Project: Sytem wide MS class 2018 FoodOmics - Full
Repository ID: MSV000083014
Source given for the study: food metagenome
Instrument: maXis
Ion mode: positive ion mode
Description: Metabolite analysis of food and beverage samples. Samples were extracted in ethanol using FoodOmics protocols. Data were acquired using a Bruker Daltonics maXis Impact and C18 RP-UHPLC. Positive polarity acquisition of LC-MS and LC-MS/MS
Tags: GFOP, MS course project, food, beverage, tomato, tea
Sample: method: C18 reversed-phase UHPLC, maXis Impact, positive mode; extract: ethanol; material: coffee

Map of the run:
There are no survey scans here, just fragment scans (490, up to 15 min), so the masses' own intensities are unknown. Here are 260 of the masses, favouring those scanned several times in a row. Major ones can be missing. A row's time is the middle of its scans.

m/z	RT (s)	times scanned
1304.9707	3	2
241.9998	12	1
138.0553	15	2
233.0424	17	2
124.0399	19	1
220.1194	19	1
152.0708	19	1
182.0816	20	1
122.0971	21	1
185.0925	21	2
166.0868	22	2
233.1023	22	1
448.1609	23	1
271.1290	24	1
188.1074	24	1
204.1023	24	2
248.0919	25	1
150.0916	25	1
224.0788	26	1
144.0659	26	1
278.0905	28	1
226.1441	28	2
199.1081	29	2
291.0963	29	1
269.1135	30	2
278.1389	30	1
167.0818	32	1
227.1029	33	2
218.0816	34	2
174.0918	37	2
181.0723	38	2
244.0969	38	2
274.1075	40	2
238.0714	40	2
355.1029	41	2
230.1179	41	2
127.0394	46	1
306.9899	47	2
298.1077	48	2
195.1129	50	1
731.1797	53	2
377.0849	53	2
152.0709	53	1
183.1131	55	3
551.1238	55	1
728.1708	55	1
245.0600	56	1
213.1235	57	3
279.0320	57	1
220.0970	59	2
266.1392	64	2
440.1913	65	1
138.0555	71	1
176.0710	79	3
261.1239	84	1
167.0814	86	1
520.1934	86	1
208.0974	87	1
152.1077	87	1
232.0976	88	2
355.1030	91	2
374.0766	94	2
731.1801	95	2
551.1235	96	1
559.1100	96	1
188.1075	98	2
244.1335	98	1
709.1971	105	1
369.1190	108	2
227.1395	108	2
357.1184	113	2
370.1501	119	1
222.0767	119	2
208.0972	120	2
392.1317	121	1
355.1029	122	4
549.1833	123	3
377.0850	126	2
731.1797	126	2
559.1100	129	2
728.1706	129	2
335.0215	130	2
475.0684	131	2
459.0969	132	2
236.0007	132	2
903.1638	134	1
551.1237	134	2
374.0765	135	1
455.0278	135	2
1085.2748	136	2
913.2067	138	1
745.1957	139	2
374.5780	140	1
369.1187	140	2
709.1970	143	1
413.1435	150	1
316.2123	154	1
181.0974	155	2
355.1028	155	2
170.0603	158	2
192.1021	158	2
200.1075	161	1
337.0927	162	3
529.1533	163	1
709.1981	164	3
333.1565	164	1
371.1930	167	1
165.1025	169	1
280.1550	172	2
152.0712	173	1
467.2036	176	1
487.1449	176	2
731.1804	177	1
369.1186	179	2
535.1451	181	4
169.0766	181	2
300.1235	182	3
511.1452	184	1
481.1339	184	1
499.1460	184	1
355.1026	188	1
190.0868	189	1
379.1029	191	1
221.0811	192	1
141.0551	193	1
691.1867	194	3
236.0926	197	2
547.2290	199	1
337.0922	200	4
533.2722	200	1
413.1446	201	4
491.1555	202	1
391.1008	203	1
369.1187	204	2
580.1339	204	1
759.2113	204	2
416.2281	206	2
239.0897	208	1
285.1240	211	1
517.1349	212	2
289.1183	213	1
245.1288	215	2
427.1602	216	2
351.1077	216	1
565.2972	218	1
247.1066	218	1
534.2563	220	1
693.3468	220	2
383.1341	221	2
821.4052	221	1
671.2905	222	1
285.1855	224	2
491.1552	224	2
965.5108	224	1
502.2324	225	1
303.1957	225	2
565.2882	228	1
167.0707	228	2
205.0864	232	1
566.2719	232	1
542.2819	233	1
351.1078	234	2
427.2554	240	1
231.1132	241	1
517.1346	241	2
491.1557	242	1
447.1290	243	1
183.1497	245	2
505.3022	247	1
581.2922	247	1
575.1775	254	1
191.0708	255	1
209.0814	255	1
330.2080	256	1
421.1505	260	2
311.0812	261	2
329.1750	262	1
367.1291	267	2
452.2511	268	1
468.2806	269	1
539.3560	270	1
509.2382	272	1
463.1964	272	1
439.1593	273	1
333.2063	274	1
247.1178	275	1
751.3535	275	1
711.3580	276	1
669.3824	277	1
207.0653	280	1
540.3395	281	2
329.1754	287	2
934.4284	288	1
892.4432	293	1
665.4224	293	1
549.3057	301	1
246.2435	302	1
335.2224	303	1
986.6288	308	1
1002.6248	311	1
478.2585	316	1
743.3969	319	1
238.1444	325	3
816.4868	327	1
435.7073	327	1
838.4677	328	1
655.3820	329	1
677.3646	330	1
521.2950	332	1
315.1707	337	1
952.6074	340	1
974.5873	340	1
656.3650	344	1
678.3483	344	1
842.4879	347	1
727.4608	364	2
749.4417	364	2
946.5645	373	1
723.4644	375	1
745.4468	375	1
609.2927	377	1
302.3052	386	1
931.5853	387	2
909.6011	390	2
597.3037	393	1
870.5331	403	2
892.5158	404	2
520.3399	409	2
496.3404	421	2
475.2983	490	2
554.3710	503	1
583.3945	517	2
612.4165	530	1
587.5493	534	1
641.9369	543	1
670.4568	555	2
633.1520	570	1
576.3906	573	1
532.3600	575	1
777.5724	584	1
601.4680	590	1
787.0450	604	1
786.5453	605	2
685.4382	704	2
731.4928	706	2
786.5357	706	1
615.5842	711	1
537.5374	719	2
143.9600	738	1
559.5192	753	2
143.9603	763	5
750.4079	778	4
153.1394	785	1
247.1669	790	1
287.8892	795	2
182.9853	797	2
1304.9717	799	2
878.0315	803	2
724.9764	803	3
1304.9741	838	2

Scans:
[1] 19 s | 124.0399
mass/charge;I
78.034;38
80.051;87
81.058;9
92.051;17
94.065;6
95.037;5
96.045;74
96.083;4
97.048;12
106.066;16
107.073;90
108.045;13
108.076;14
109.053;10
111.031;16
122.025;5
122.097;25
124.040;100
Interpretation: [M+H]+ of C6H5NO2, probably nicotinic acid, O=C(O)c1cccnc1.

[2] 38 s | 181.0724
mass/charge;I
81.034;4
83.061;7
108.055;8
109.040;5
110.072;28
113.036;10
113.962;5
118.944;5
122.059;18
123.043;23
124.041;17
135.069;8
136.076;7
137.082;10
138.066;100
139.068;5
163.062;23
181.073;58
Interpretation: Tentative: Theobromine (C7H8N4O2, [M+H]+), c1(=O)[nH]c(=O)n(C)c2ncn(C)c12, or a close isomer. Belongs to Imidazopyrimidines.
Peak assignments:
- m/z 181.073 C7H9N4O2+ precursor
- m/z 163.062 C7H7N4O+ loss of H2O
- m/z 138.066 C6H8N3O+ loss of HNCO
- m/z 137.082 C6H9N4+ loss of CO2
- m/z 122.059 C5H6N4+•
- m/z 110.072 C5H8N3+ loss of C2HNO2
- m/z 108.055 C5H6N3+ loss of C2H3NO2
- m/z 83.061 C4H7N2+ loss of C3H2N2O2

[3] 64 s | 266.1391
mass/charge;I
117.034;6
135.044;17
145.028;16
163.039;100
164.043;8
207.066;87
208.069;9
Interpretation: [M]+, C14H20NO4, C[N+](C)(C)CCOC(=O)C=Cc1ccc(O)c(O)c1, Caffeoylcholine [level 2].
Peak assignments:
- m/z 207.066 C11H11O4+ (piece *CCOC(=O)C=Cc1ccc(O)c(O)c1)
- m/z 145.028 C9H5O2+
- m/z 135.044 C8H7O2+ (piece *C=Cc1ccc(O)c(O)c1)
- m/z 117.034 C8H5O+

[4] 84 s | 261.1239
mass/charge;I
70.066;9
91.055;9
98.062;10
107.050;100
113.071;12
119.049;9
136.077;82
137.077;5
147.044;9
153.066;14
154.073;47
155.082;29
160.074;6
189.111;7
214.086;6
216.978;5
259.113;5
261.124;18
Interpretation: Neutral formula C14H16N2O3 ([M+H]+); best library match cyclo(tyrosyl-prolyl), SMILES O=C1C(Cc2ccc(O)cc2)N=C(O)C2CCCN12. Class: Carboxylic acids and derivatives.
Peak assignments:
- m/z 261.124 C14H17N2O3+ precursor
- m/z 155.082 C7H11N2O2+ (piece *C1N=C(O)C2CCCN2C1=O)
- m/z 154.073 C7H10N2O2+•
- m/z 153.066 C7H9N2O2+ (piece *C1N=C(O)C2CCCN2C1=O)
- m/z 147.044 C9H7O2+
- m/z 136.077 C8H10NO+ tyrosine immonium
- m/z 119.049 C8H7O+
- m/z 113.071 C5H9N2O+
- m/z 107.050 C7H7O+ hydroxybenzyl
- m/z 91.055 C7H7+ benzyl/tropylium
- m/z 70.066 C4H8N+ pyrrolinium (proline/pyrrolidine immonium)

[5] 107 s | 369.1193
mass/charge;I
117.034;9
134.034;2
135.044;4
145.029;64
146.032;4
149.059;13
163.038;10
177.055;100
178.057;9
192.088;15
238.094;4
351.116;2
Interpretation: [M+H]+, C17H20O9, COc1cc(C=CC(=O)OC2C(O)CC(O)(C(=O)O)CC2O)ccc1O, 4-Feruloylquinic acid [level 2] The spectrum does not separate it from 3-O-Feruloylquinic acid (COc1cc(C=CC(=O)OC2CC(O)(C(=O)O)CC(O)C2O)ccc1O). Belongs to Organooxygen compounds.
Peak assignments:
- m/z 177.055 C10H9O3+
- m/z 149.059 C9H9O2+
- m/z 145.029 C9H5O2+
- m/z 135.044 C8H7O2+
- m/z 117.034 C8H5O+

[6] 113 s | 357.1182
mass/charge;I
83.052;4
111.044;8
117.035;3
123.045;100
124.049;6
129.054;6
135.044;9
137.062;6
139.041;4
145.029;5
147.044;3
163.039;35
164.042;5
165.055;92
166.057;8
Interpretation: [M+H]+ of C16H20O9; a weak lead is O=C(CCc1ccc(O)c(O)c1)OC1CC(O)(C(=O)O)CC(O)C1O or something close to it. Class: Organooxygen compounds.
Candidates for C16H20O9 [M+H]+, with the chance of each:
- O=C(CCc1ccc(O)c(O)c1)OC1CC(O)(C(=O)O)CC(O)C1O, p=0.36
- O=C(CCc1ccc(O)c(O)c1)OC1C(O)CC(O)(C(=O)O)CC1O (in silico), p=0.03
- other, p=0.61
Peak assignments:
- m/z 165.055 C9H9O3+
- m/z 145.029 C9H5O2+
- m/z 135.044 C8H7O2+
- m/z 129.054 C6H9O3+
- m/z 123.045 C7H7O2+
- m/z 111.044 C6H7O2+

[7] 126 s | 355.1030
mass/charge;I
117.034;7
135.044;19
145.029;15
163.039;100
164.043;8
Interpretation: C16H18O9, seen as [M+H]+. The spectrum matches Chlorogenic Acid, O=C(C=Cc1ccc(O)c(O)c1)OC1CC(O)(C(=O)O)CC(O)C1O (MSI level 2). Ambiguous: Cryptochlorogenic acid (O=C(C=Cc1ccc(O)c(O)c1)OC1C(O)CC(O)(C(=O)O)CC1O) fits too. Class: Organooxygen compounds.
Peak assignments:
- m/z 145.029 C9H5O2+
- m/z 135.044 C8H7O2+
- m/z 117.034 C8H5O+

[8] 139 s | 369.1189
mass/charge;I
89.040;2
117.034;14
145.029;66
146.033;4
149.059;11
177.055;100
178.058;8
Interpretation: 3-O-Feruloylquinic acid, COc1cc(C=CC(=O)OC2CC(O)(C(=O)O)CC(O)C2O)ccc1O or a close isomer (C17H20O9, [M+H]+). Class: Organooxygen compounds.
Candidates for C17H20O9 [M+H]+, with the chance of each:
- 3-O-Feruloylquinic acid, COc1cc(C=CC(=O)OC2CC(O)(C(=O)O)CC(O)C2O)ccc1O, p=0.38
- COc1ccc(C=CC(=O)OC2CC(O)(C(=O)O)CC(O)C2O)cc1O, p=0.08
- 4-Feruloylquinic acid, COc1cc(C=CC(=O)OC2C(O)CC(O)(C(=O)O)CC2O)ccc1O, p=0.04
- other, p=0.50
Peak assignments:
- m/z 177.055 C10H9O3+
- m/z 149.059 C9H9O2+
- m/z 145.029 C9H5O2+
- m/z 117.034 C8H5O+

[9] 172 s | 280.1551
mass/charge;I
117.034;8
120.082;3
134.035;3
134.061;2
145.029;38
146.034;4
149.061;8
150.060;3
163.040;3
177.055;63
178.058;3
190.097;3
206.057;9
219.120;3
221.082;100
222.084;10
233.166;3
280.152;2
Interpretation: [M]+ of C15H22NO4, probably Feruloylcholine, COc1cc(C=CC(=O)OCC[N+](C)(C)C)ccc1O. Class: Cinnamic acids and derivatives.
Candidates for C15H22NO4 [M]+, with the chance of each:
- Feruloylcholine, COc1cc(C=CC(=O)OCC[N+](C)(C)C)ccc1O, p=0.77
- COc1ccc(C=CC(=O)OCC[N+](C)(C)C)cc1O, p=0.05
- other, p=0.18
Peak assignments:
- m/z 221.082 C12H13O4+ (piece *CCOC(=O)C=Cc1ccc(O)c(OC)c1)
- m/z 177.055 C10H9O3+ feruloyl acylium
- m/z 149.061 C9H9O2+ (piece *C=Cc1ccc(O)c(OC)c1)
- m/z 145.029 C9H5O2+
- m/z 117.034 C8H5O+

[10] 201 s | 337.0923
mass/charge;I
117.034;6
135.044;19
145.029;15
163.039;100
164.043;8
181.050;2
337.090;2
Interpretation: Likely formula C16H16O8 ([M+H]+, ion C16H17O8+). Class: Cinnamic acids and derivatives.
Candidates for C16H16O8 [M+H]+, with the chance of each:
- Dactylifric acid, O=C(C=Cc1ccc(O)c(O)c1)OC1C=C(C(=O)O)CC(O)C1O, p=0.14
- 3-Caffeoylquinic acid lactone, O=C(C=Cc1ccc(O)c(O)c1)OC1CC2(O)CC(OC2=O)C1O, p=0.09
- 4-o-caffeoylshikimic acid, O=C(C=Cc1ccc(O)c(O)c1)OC1C(O)C=C(C(=O)O)CC1O, p=0.07
- O=C(C=Cc1ccc(O)c(O)c1)OC12CC(O)C(O)C(C1)OC2=O, p=0.05
- other, p=0.65
Peak assignments:
- m/z 337.090 C16H17O8+ precursor
- m/z 145.029 C9H5O2+
- m/z 135.044 C8H7O2+
- m/z 117.034 C8H5O+

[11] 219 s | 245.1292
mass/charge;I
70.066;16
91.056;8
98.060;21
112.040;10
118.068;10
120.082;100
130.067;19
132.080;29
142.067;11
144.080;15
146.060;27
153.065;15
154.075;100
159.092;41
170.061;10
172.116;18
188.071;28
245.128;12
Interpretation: Likely cyclo(L-Phe-D-Pro), O=C1NC(Cc2ccccc2)C(=O)N2CCCC12 or a close isomer (C14H16N2O2, [M+H]+). Class: Carboxylic acids and derivatives.
Peak assignments:
- m/z 245.128 C14H17N2O2+ precursor
- m/z 188.071 C11H10NO2+ loss of C3H7N
- m/z 170.061 C11H8NO+ loss of C3H9NO
- m/z 159.092 C10H11N2+ loss of C4H6O2
- m/z 154.075 C7H10N2O2+•
- m/z 146.060 C9H8NO+ loss of C5H9NO
- m/z 120.082 C8H10N+
- m/z 112.040 C5H6NO2+
- m/z 98.060 C5H8NO+
- m/z 70.066 C4H8N+

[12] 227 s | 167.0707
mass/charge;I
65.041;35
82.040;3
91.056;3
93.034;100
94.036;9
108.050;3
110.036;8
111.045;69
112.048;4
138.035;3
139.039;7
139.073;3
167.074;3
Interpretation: [M+H]+, C9H10O3, CCOc1cc(C=O)ccc1O, 3-Ethoxy-4-hydroxybenzaldehyde [level 2]. Compound class: Organic oxygen compounds > Organooxygen compounds.
Peak assignments:
- m/z 139.039 C7H7O3+ loss of C2H4
- m/z 111.045 C6H7O2+ loss of C3H4O
- m/z 93.034 C6H5O+ loss of C3H6O2

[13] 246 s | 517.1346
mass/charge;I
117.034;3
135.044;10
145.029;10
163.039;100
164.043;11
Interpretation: Isochlorogenic acid A, O=C(C=Cc1ccc(O)c(O)c1)OC1CC(O)(C(=O)O)CC(OC(=O)C=Cc2ccc(O)c(O)c2)C1O or a close isomer (C25H24O12, [M+H]+). Class: Organooxygen compounds.
Candidates for C25H24O12 [M+H]+, with the chance of each:
- Isochlorogenic acid A, O=C(C=Cc1ccc(O)c(O)c1)OC1CC(O)(C(=O)O)CC(OC(=O)C=Cc2ccc(O)c(O)c2)C1O, p=0.42
- 3,4-di-O-caffeoylquinic acid, O=C(C=Cc1ccc(O)c(O)c1)OC1CC(O)(C(=O)O)CC(O)C1OC(=O)C=Cc1ccc(O)c(O)c1, p=0.17
- Cynarin, O=C(C=Cc1ccc(O)c(O)c1)OC1CC(OC(=O)C=Cc2ccc(O)c(O)c2)(C(=O)O)CC(O)C1O, p=0.13
- 1,4-Dicaffeoylquinic acid, O=C(C=Cc1ccc(O)c(O)c1)OC1C(O)CC(OC(=O)C=Cc2ccc(O)c(O)c2)(C(=O)O)CC1O, p=0.06
- other, p=0.22
Peak assignments:
- m/z 145.029 C9H5O2+
- m/z 135.044 C8H7O2+

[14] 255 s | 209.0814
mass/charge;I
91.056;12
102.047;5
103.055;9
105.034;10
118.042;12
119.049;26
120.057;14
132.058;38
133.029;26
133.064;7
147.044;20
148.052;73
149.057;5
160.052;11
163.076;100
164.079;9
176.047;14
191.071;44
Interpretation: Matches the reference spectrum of 3,4-Dimethoxycinnamic acid. Formula C11H12O4, ion [M+H]+, structure COc1ccc(C=CC(=O)O)cc1OC. Compound class: Cinnamic acids and derivatives.
Peak assignments:
- m/z 191.071 C11H11O3+ loss of H2O
- m/z 176.047 C10H8O3+•
- m/z 163.076 C10H11O2+ loss of CH2O2
- m/z 160.052 C10H8O2+•
- m/z 148.052 C9H8O2+•
- m/z 147.044 C9H7O2+ coumaroyl acylium
- m/z 133.029 C8H5O2+ loss of C3H8O2
- m/z 132.058 C9H8O+•
- m/z 120.057 C8H8O+•
- m/z 119.049 C8H7O+ loss of C3H6O3
- m/z 118.042 C8H6O+•
- m/z 105.034 C7H5O+
- m/z 103.055 C8H7+

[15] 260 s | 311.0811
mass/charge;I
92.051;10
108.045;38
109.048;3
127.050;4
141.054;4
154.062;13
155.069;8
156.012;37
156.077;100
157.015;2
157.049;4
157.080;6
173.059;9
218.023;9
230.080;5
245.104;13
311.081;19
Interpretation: [M+H]+ of C12H14N4O4S, probably Sulfadimethoxine, COc1cc(NS(=O)(=O)c2ccc(N)cc2)nc(OC)n1. Class: Benzene and substituted derivatives.
Candidates for C12H14N4O4S [M+H]+, with the chance of each:
- Sulfadimethoxine, COc1cc(NS(=O)(=O)c2ccc(N)cc2)nc(OC)n1, p=0.79
- sulphamoprine, COc1cc(OC)nc(NS(=O)(=O)c2ccc(N)cc2)n1, p=0.09
- Sulfadoxine, COc1ncnc(NS(=O)(=O)c2ccc(N)cc2)c1OC, p=0.05
- other, p=0.07
Peak assignments:
- m/z 311.081 C12H15N4O4S+ precursor
- m/z 245.104 C12H13N4O2+ loss of H2O2S
- m/z 218.023 C6H8N3O4S+ (piece *S(=O)(=O)Nc1cc(OC)nc(OC)n1)
- m/z 156.077 C6H10N3O2+ (piece *Nc1cc(OC)nc(OC)n1)
- m/z 156.012 C6H6NO2S+ (piece *S(=O)(=O)c1ccc(N)cc1)
- m/z 154.062 C6H8N3O2+ (piece *Nc1cc(OC)nc(OC)n1)
- m/z 141.054 C7H9O3+
- m/z 127.050 C5H7N2O2+
- m/z 108.045 C6H6NO+
- m/z 92.051 C6H6N+ (piece *c1ccc(N)cc1)

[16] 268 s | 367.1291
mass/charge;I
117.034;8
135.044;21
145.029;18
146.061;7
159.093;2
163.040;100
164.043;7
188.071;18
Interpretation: Level 2: N-Caffeoyltryptophan | C20H18N2O5 | [M+H]+ | O=C(C=Cc1ccc(O)c(O)c1)NC(Cc1c[nH]c2ccccc12)C(=O)O. Compound class: Carboxylic acids and derivatives.
Peak assignments:
- m/z 188.071 C11H10NO2+ (piece *C(Cc1c[nH]c2ccccc12)C(=O)O)
- m/z 159.093 C10H11N2+ tryptophan immonium
- m/z 146.061 C9H8NO+
- m/z 145.029 C9H5O2+
- m/z 135.044 C8H7O2+ (piece *C=Cc1ccc(O)c(O)c1)
- m/z 117.034 C8H5O+

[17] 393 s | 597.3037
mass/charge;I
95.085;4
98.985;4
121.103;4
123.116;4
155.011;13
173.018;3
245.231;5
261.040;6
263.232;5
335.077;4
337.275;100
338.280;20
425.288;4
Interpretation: Tentatively the lipid LPI 18:2 (C27H49O12P, [M+H]+).
Peak assignments:
- m/z 337.275 C21H37O3+
- m/z 261.040 C13H9O6+
- m/z 155.011 C3H8O5P+
- m/z 123.116 C9H15+
- m/z 98.985 H4O4P+

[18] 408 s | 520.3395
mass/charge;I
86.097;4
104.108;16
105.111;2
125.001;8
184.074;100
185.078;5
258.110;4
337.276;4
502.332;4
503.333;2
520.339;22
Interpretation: LPC 18:2, C26H50NO7P, [M+H]+; lysophosphatidylcholine by its class-specific fragments.
Peak assignments:
- m/z 520.339 C26H51NO7P+ precursor
- m/z 502.332 C26H49NO6P+ loss of H2O
- m/z 337.276 C21H37O3+
- m/z 184.074 C5H15NO4P+
- m/z 125.001 C2H6O4P+
- m/z 104.108 C5H14NO+

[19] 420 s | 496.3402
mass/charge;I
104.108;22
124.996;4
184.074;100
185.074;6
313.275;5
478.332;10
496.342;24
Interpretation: [M+H]+ of LPC 16:0, C24H50NO7P (rule-based lipid annotation).
Peak assignments:
- m/z 496.342 C24H51NO7P+ precursor
- m/z 478.332 C24H49NO6P+ loss of H2O
- m/z 313.275 C19H37O3+
- m/z 184.074 C5H15NO4P+
- m/z 104.108 C5H14NO+

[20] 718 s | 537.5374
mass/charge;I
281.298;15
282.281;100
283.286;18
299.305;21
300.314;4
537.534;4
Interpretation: [M+H]+ of C34H68N2O2; a weak lead is N-[2-(hexadecanoylamino)ethyl]hexadecanamide, CCCCCCCCCCCCCCCC(=O)NCCNC(=O)CCCCCCCCCCCCCCC or something close to it. Class: Fatty Acyls.
Peak assignments:
- m/z 537.534 C34H69N2O2+ precursor
- m/z 299.305 C18H39N2O+
- m/z 282.281 C18H36NO+

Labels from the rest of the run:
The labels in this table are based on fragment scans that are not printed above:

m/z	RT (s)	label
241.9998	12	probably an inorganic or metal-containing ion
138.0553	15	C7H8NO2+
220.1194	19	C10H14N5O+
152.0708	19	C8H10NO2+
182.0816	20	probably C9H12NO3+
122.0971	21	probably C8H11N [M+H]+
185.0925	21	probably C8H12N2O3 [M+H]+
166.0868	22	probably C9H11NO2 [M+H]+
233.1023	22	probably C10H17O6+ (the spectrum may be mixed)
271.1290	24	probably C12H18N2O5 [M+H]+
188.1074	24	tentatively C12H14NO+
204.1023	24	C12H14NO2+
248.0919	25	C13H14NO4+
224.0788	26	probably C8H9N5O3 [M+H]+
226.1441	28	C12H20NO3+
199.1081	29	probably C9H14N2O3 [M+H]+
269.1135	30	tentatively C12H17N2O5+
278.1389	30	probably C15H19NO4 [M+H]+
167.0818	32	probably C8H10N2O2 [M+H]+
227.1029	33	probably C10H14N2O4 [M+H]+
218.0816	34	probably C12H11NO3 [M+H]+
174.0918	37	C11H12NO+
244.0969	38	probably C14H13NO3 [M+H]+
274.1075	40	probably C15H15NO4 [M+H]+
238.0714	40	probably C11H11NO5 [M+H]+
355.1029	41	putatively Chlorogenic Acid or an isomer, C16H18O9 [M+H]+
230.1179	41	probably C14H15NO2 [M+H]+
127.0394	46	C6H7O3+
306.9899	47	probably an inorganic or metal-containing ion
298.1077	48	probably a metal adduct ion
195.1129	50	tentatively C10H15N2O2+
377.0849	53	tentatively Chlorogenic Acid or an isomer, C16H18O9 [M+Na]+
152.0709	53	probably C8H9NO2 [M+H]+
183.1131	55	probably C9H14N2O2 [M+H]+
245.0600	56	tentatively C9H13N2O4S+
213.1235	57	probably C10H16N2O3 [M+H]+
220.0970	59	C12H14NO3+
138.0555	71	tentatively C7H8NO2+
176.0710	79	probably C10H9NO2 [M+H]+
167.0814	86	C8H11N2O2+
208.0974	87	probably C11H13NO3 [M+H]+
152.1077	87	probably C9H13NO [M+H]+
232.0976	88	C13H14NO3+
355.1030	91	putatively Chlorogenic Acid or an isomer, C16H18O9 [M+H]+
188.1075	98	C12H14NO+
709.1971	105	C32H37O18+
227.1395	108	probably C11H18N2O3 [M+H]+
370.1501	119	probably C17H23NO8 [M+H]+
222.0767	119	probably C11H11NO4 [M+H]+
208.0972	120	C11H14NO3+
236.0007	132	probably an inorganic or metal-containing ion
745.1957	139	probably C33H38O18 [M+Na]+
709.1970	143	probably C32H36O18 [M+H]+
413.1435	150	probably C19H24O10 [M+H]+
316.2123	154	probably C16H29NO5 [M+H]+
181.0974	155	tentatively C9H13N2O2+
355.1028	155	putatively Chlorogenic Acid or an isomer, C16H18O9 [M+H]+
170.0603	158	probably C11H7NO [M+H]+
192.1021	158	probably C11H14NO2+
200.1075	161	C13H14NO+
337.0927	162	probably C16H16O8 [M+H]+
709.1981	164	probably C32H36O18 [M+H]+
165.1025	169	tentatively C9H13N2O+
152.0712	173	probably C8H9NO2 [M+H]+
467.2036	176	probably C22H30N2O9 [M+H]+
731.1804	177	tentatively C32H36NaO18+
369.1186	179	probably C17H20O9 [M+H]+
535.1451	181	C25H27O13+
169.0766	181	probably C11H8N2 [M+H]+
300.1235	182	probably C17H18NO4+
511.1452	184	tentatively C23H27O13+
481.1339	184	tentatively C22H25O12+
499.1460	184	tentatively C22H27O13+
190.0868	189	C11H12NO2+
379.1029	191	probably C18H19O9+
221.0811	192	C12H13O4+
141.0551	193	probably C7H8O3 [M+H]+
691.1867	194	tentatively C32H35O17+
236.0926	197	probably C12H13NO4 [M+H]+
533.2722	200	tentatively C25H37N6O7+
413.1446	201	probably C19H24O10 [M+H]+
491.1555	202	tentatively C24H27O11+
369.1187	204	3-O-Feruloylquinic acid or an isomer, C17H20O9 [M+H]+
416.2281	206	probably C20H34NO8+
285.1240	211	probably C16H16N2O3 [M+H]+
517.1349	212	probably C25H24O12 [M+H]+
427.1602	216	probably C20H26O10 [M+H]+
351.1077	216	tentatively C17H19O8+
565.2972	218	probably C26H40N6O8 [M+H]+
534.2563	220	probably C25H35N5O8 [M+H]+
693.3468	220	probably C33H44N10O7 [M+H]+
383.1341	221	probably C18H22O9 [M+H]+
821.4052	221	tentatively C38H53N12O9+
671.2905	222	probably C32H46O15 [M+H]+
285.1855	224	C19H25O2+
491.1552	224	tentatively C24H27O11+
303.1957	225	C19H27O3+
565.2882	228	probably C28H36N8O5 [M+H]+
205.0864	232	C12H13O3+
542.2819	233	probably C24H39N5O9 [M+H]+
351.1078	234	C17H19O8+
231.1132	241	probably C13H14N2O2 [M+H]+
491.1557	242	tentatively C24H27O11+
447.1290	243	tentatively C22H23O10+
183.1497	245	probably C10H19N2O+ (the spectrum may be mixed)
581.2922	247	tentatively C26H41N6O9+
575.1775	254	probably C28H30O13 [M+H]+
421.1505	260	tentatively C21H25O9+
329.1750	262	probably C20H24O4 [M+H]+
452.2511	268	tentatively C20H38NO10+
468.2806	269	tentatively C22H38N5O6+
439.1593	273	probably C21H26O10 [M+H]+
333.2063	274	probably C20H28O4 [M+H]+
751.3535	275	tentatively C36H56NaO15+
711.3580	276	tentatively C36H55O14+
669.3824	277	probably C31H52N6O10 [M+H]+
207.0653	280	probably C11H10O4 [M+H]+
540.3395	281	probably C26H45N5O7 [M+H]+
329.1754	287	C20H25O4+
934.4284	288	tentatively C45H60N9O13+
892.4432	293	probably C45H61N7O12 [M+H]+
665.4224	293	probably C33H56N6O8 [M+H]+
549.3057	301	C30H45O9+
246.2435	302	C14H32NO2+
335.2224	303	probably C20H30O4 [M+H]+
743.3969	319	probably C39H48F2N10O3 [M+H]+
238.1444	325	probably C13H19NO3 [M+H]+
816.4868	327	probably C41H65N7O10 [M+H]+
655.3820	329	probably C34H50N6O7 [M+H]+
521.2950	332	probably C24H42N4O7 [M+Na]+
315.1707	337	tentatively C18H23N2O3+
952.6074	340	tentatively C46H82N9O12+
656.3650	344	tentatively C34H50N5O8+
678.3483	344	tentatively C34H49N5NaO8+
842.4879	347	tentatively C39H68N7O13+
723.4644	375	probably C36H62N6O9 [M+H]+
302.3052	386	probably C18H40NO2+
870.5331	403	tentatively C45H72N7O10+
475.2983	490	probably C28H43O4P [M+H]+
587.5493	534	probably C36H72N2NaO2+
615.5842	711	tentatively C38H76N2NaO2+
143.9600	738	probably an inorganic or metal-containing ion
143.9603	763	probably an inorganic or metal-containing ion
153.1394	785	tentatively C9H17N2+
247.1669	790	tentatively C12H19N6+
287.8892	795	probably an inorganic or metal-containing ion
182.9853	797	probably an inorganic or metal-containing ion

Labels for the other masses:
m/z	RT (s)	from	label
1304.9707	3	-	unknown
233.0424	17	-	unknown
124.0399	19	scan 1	likely nicotinic acid, C6H5NO2 [M+H]+
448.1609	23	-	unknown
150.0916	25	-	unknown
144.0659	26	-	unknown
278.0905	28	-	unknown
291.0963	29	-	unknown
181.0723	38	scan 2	tentatively Theobromine or an isomer, C7H8N4O2 [M+H]+
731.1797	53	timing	probably [2M+Na]+ of the molecule that gives 377.0849 (tentatively Chlorogenic Acid or an isomer)
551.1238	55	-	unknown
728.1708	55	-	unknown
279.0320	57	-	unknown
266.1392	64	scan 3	putatively Caffeoylcholine, C14H20NO4 [M]+
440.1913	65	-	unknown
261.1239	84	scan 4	putatively cyclo(tyrosyl-prolyl), C14H16N2O3 [M+H]+
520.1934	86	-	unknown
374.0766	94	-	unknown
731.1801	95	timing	probably [2M+Na]+ of the molecule that gives 355.1030 (putatively Chlorogenic Acid or an isomer)
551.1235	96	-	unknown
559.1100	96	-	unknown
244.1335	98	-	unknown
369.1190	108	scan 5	putatively 4-Feruloylquinic acid or an isomer, C17H20O9 [M+H]+
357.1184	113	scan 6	tentatively O=C(CCc1ccc(O)c(O)c1)OC1CC(O)(C(=O)O)CC(O)C1O or an isomer, C16H20O9 [M+H]+
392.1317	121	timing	probably [M+Na]+ of the molecule that gives 370.1501 (C17H23NO8)
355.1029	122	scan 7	putatively Chlorogenic Acid or an isomer, C16H18O9 [M+H]+
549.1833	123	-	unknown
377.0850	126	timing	probably [M+Na]+ of the molecule that gives 355.1029 (putatively Chlorogenic Acid or an isomer)
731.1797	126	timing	probably [2M+Na]+ of the molecule that gives 355.1029 (putatively Chlorogenic Acid or an isomer)
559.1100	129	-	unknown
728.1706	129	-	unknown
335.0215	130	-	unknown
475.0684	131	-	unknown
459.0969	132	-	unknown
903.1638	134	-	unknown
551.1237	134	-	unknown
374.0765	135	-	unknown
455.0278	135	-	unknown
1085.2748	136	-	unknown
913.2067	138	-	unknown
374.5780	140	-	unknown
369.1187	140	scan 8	3-O-Feruloylquinic acid or an isomer, C17H20O9 [M+H]+
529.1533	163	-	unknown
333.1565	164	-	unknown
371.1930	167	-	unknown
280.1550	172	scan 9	likely Feruloylcholine, C15H22NO4 [M]+
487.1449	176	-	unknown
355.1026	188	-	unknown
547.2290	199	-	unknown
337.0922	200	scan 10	probably C16H16O8 [M+H]+
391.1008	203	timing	probably [M+Na]+ of the molecule that gives 369.1187 (3-O-Feruloylquinic acid or an isomer)
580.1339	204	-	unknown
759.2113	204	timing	probably [2M+Na]+ of the molecule that gives 369.1187 (3-O-Feruloylquinic acid or an isomer)
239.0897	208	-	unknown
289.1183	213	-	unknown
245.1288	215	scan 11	likely cyclo(L-Phe-D-Pro) or an isomer, C14H16N2O2 [M+H]+
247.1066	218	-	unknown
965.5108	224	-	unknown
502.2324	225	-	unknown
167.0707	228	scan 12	putatively 3-Ethoxy-4-hydroxybenzaldehyde, C9H10O3 [M+H]+
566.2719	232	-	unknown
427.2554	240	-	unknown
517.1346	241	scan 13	Isochlorogenic acid A or an isomer, C25H24O12 [M+H]+
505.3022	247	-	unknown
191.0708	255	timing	probably [M+H-H2O]+ of the molecule that gives 209.0814 (putatively 3,4-Dimethoxycinnamic acid)
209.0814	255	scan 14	putatively 3,4-Dimethoxycinnamic acid, C11H12O4 [M+H]+
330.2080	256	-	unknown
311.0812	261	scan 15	likely Sulfadimethoxine, C12H14N4O4S [M+H]+, often an added standard
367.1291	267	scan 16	putatively N-Caffeoyltryptophan, C20H18N2O5 [M+H]+
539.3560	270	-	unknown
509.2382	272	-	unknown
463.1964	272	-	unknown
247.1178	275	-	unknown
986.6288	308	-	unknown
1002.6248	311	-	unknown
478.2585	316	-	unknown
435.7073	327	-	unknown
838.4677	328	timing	probably [M+Na]+ of the molecule that gives 816.4868 (C41H65N7O10)
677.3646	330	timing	probably [M+Na]+ of the molecule that gives 655.3820 (C34H50N6O7)
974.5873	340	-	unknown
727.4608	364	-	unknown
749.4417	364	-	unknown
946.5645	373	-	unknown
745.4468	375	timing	probably [M+Na]+ of the molecule that gives 723.4644 (C36H62N6O9)
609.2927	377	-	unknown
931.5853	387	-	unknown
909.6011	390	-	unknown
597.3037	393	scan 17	tentatively LPI 18:2, C27H49O12P [M+H]+
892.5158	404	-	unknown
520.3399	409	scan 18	LPC 18:2, C26H50NO7P [M+H]+
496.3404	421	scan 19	LPC 16:0, C24H50NO7P [M+H]+
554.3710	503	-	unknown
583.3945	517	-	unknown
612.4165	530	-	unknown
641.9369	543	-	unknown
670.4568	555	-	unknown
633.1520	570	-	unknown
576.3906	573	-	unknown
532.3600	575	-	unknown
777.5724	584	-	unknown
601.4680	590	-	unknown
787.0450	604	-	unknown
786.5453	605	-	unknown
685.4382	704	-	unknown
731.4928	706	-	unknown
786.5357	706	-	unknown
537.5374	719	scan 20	tentatively N-[2-(hexadecanoylamino)ethyl]hexadecanamide or an isomer, C34H68N2O2 [M+H]+, usually a lab contaminant
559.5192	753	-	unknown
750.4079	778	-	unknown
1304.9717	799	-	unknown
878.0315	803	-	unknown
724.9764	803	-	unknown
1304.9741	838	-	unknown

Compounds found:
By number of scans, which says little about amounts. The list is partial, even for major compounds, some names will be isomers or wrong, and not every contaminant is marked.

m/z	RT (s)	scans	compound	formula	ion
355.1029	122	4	putatively Chlorogenic Acid or an isomer	C16H18O9	[M+H]+
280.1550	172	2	likely Feruloylcholine	C15H22NO4	[M]+
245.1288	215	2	likely cyclo(L-Phe-D-Pro) or an isomer	C14H16N2O2	[M+H]+
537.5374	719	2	tentatively N-[2-(hexadecanoylamino)ethyl]hexadecanamide or an isomer, usually a lab contaminant	C34H68N2O2	[M+H]+
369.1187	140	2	3-O-Feruloylquinic acid or an isomer	C17H20O9	[M+H]+
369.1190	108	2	putatively 4-Feruloylquinic acid or an isomer	C17H20O9	[M+H]+
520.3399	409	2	LPC 18:2	C26H50NO7P	[M+H]+
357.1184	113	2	tentatively O=C(CCc1ccc(O)c(O)c1)OC1CC(O)(C(=O)O)CC(O)C1O or an isomer	C16H20O9	[M+H]+
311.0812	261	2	likely Sulfadimethoxine, often an added standard	C12H14N4O4S	[M+H]+
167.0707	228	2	putatively 3-Ethoxy-4-hydroxybenzaldehyde	C9H10O3	[M+H]+
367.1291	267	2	putatively N-Caffeoyltryptophan	C20H18N2O5	[M+H]+
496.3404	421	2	LPC 16:0	C24H50NO7P	[M+H]+
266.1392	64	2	putatively Caffeoylcholine	C14H20NO4	[M]+
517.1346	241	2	Isochlorogenic acid A or an isomer	C25H24O12	[M+H]+
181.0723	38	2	tentatively Theobromine or an isomer	C7H8N4O2	[M+H]+
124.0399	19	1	likely nicotinic acid	C6H5NO2	[M+H]+
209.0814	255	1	putatively 3,4-Dimethoxycinnamic acid	C11H12O4	[M+H]+
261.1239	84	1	putatively cyclo(tyrosyl-prolyl)	C14H16N2O3	[M+H]+
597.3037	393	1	tentatively LPI 18:2	C27H49O12P	[M+H]+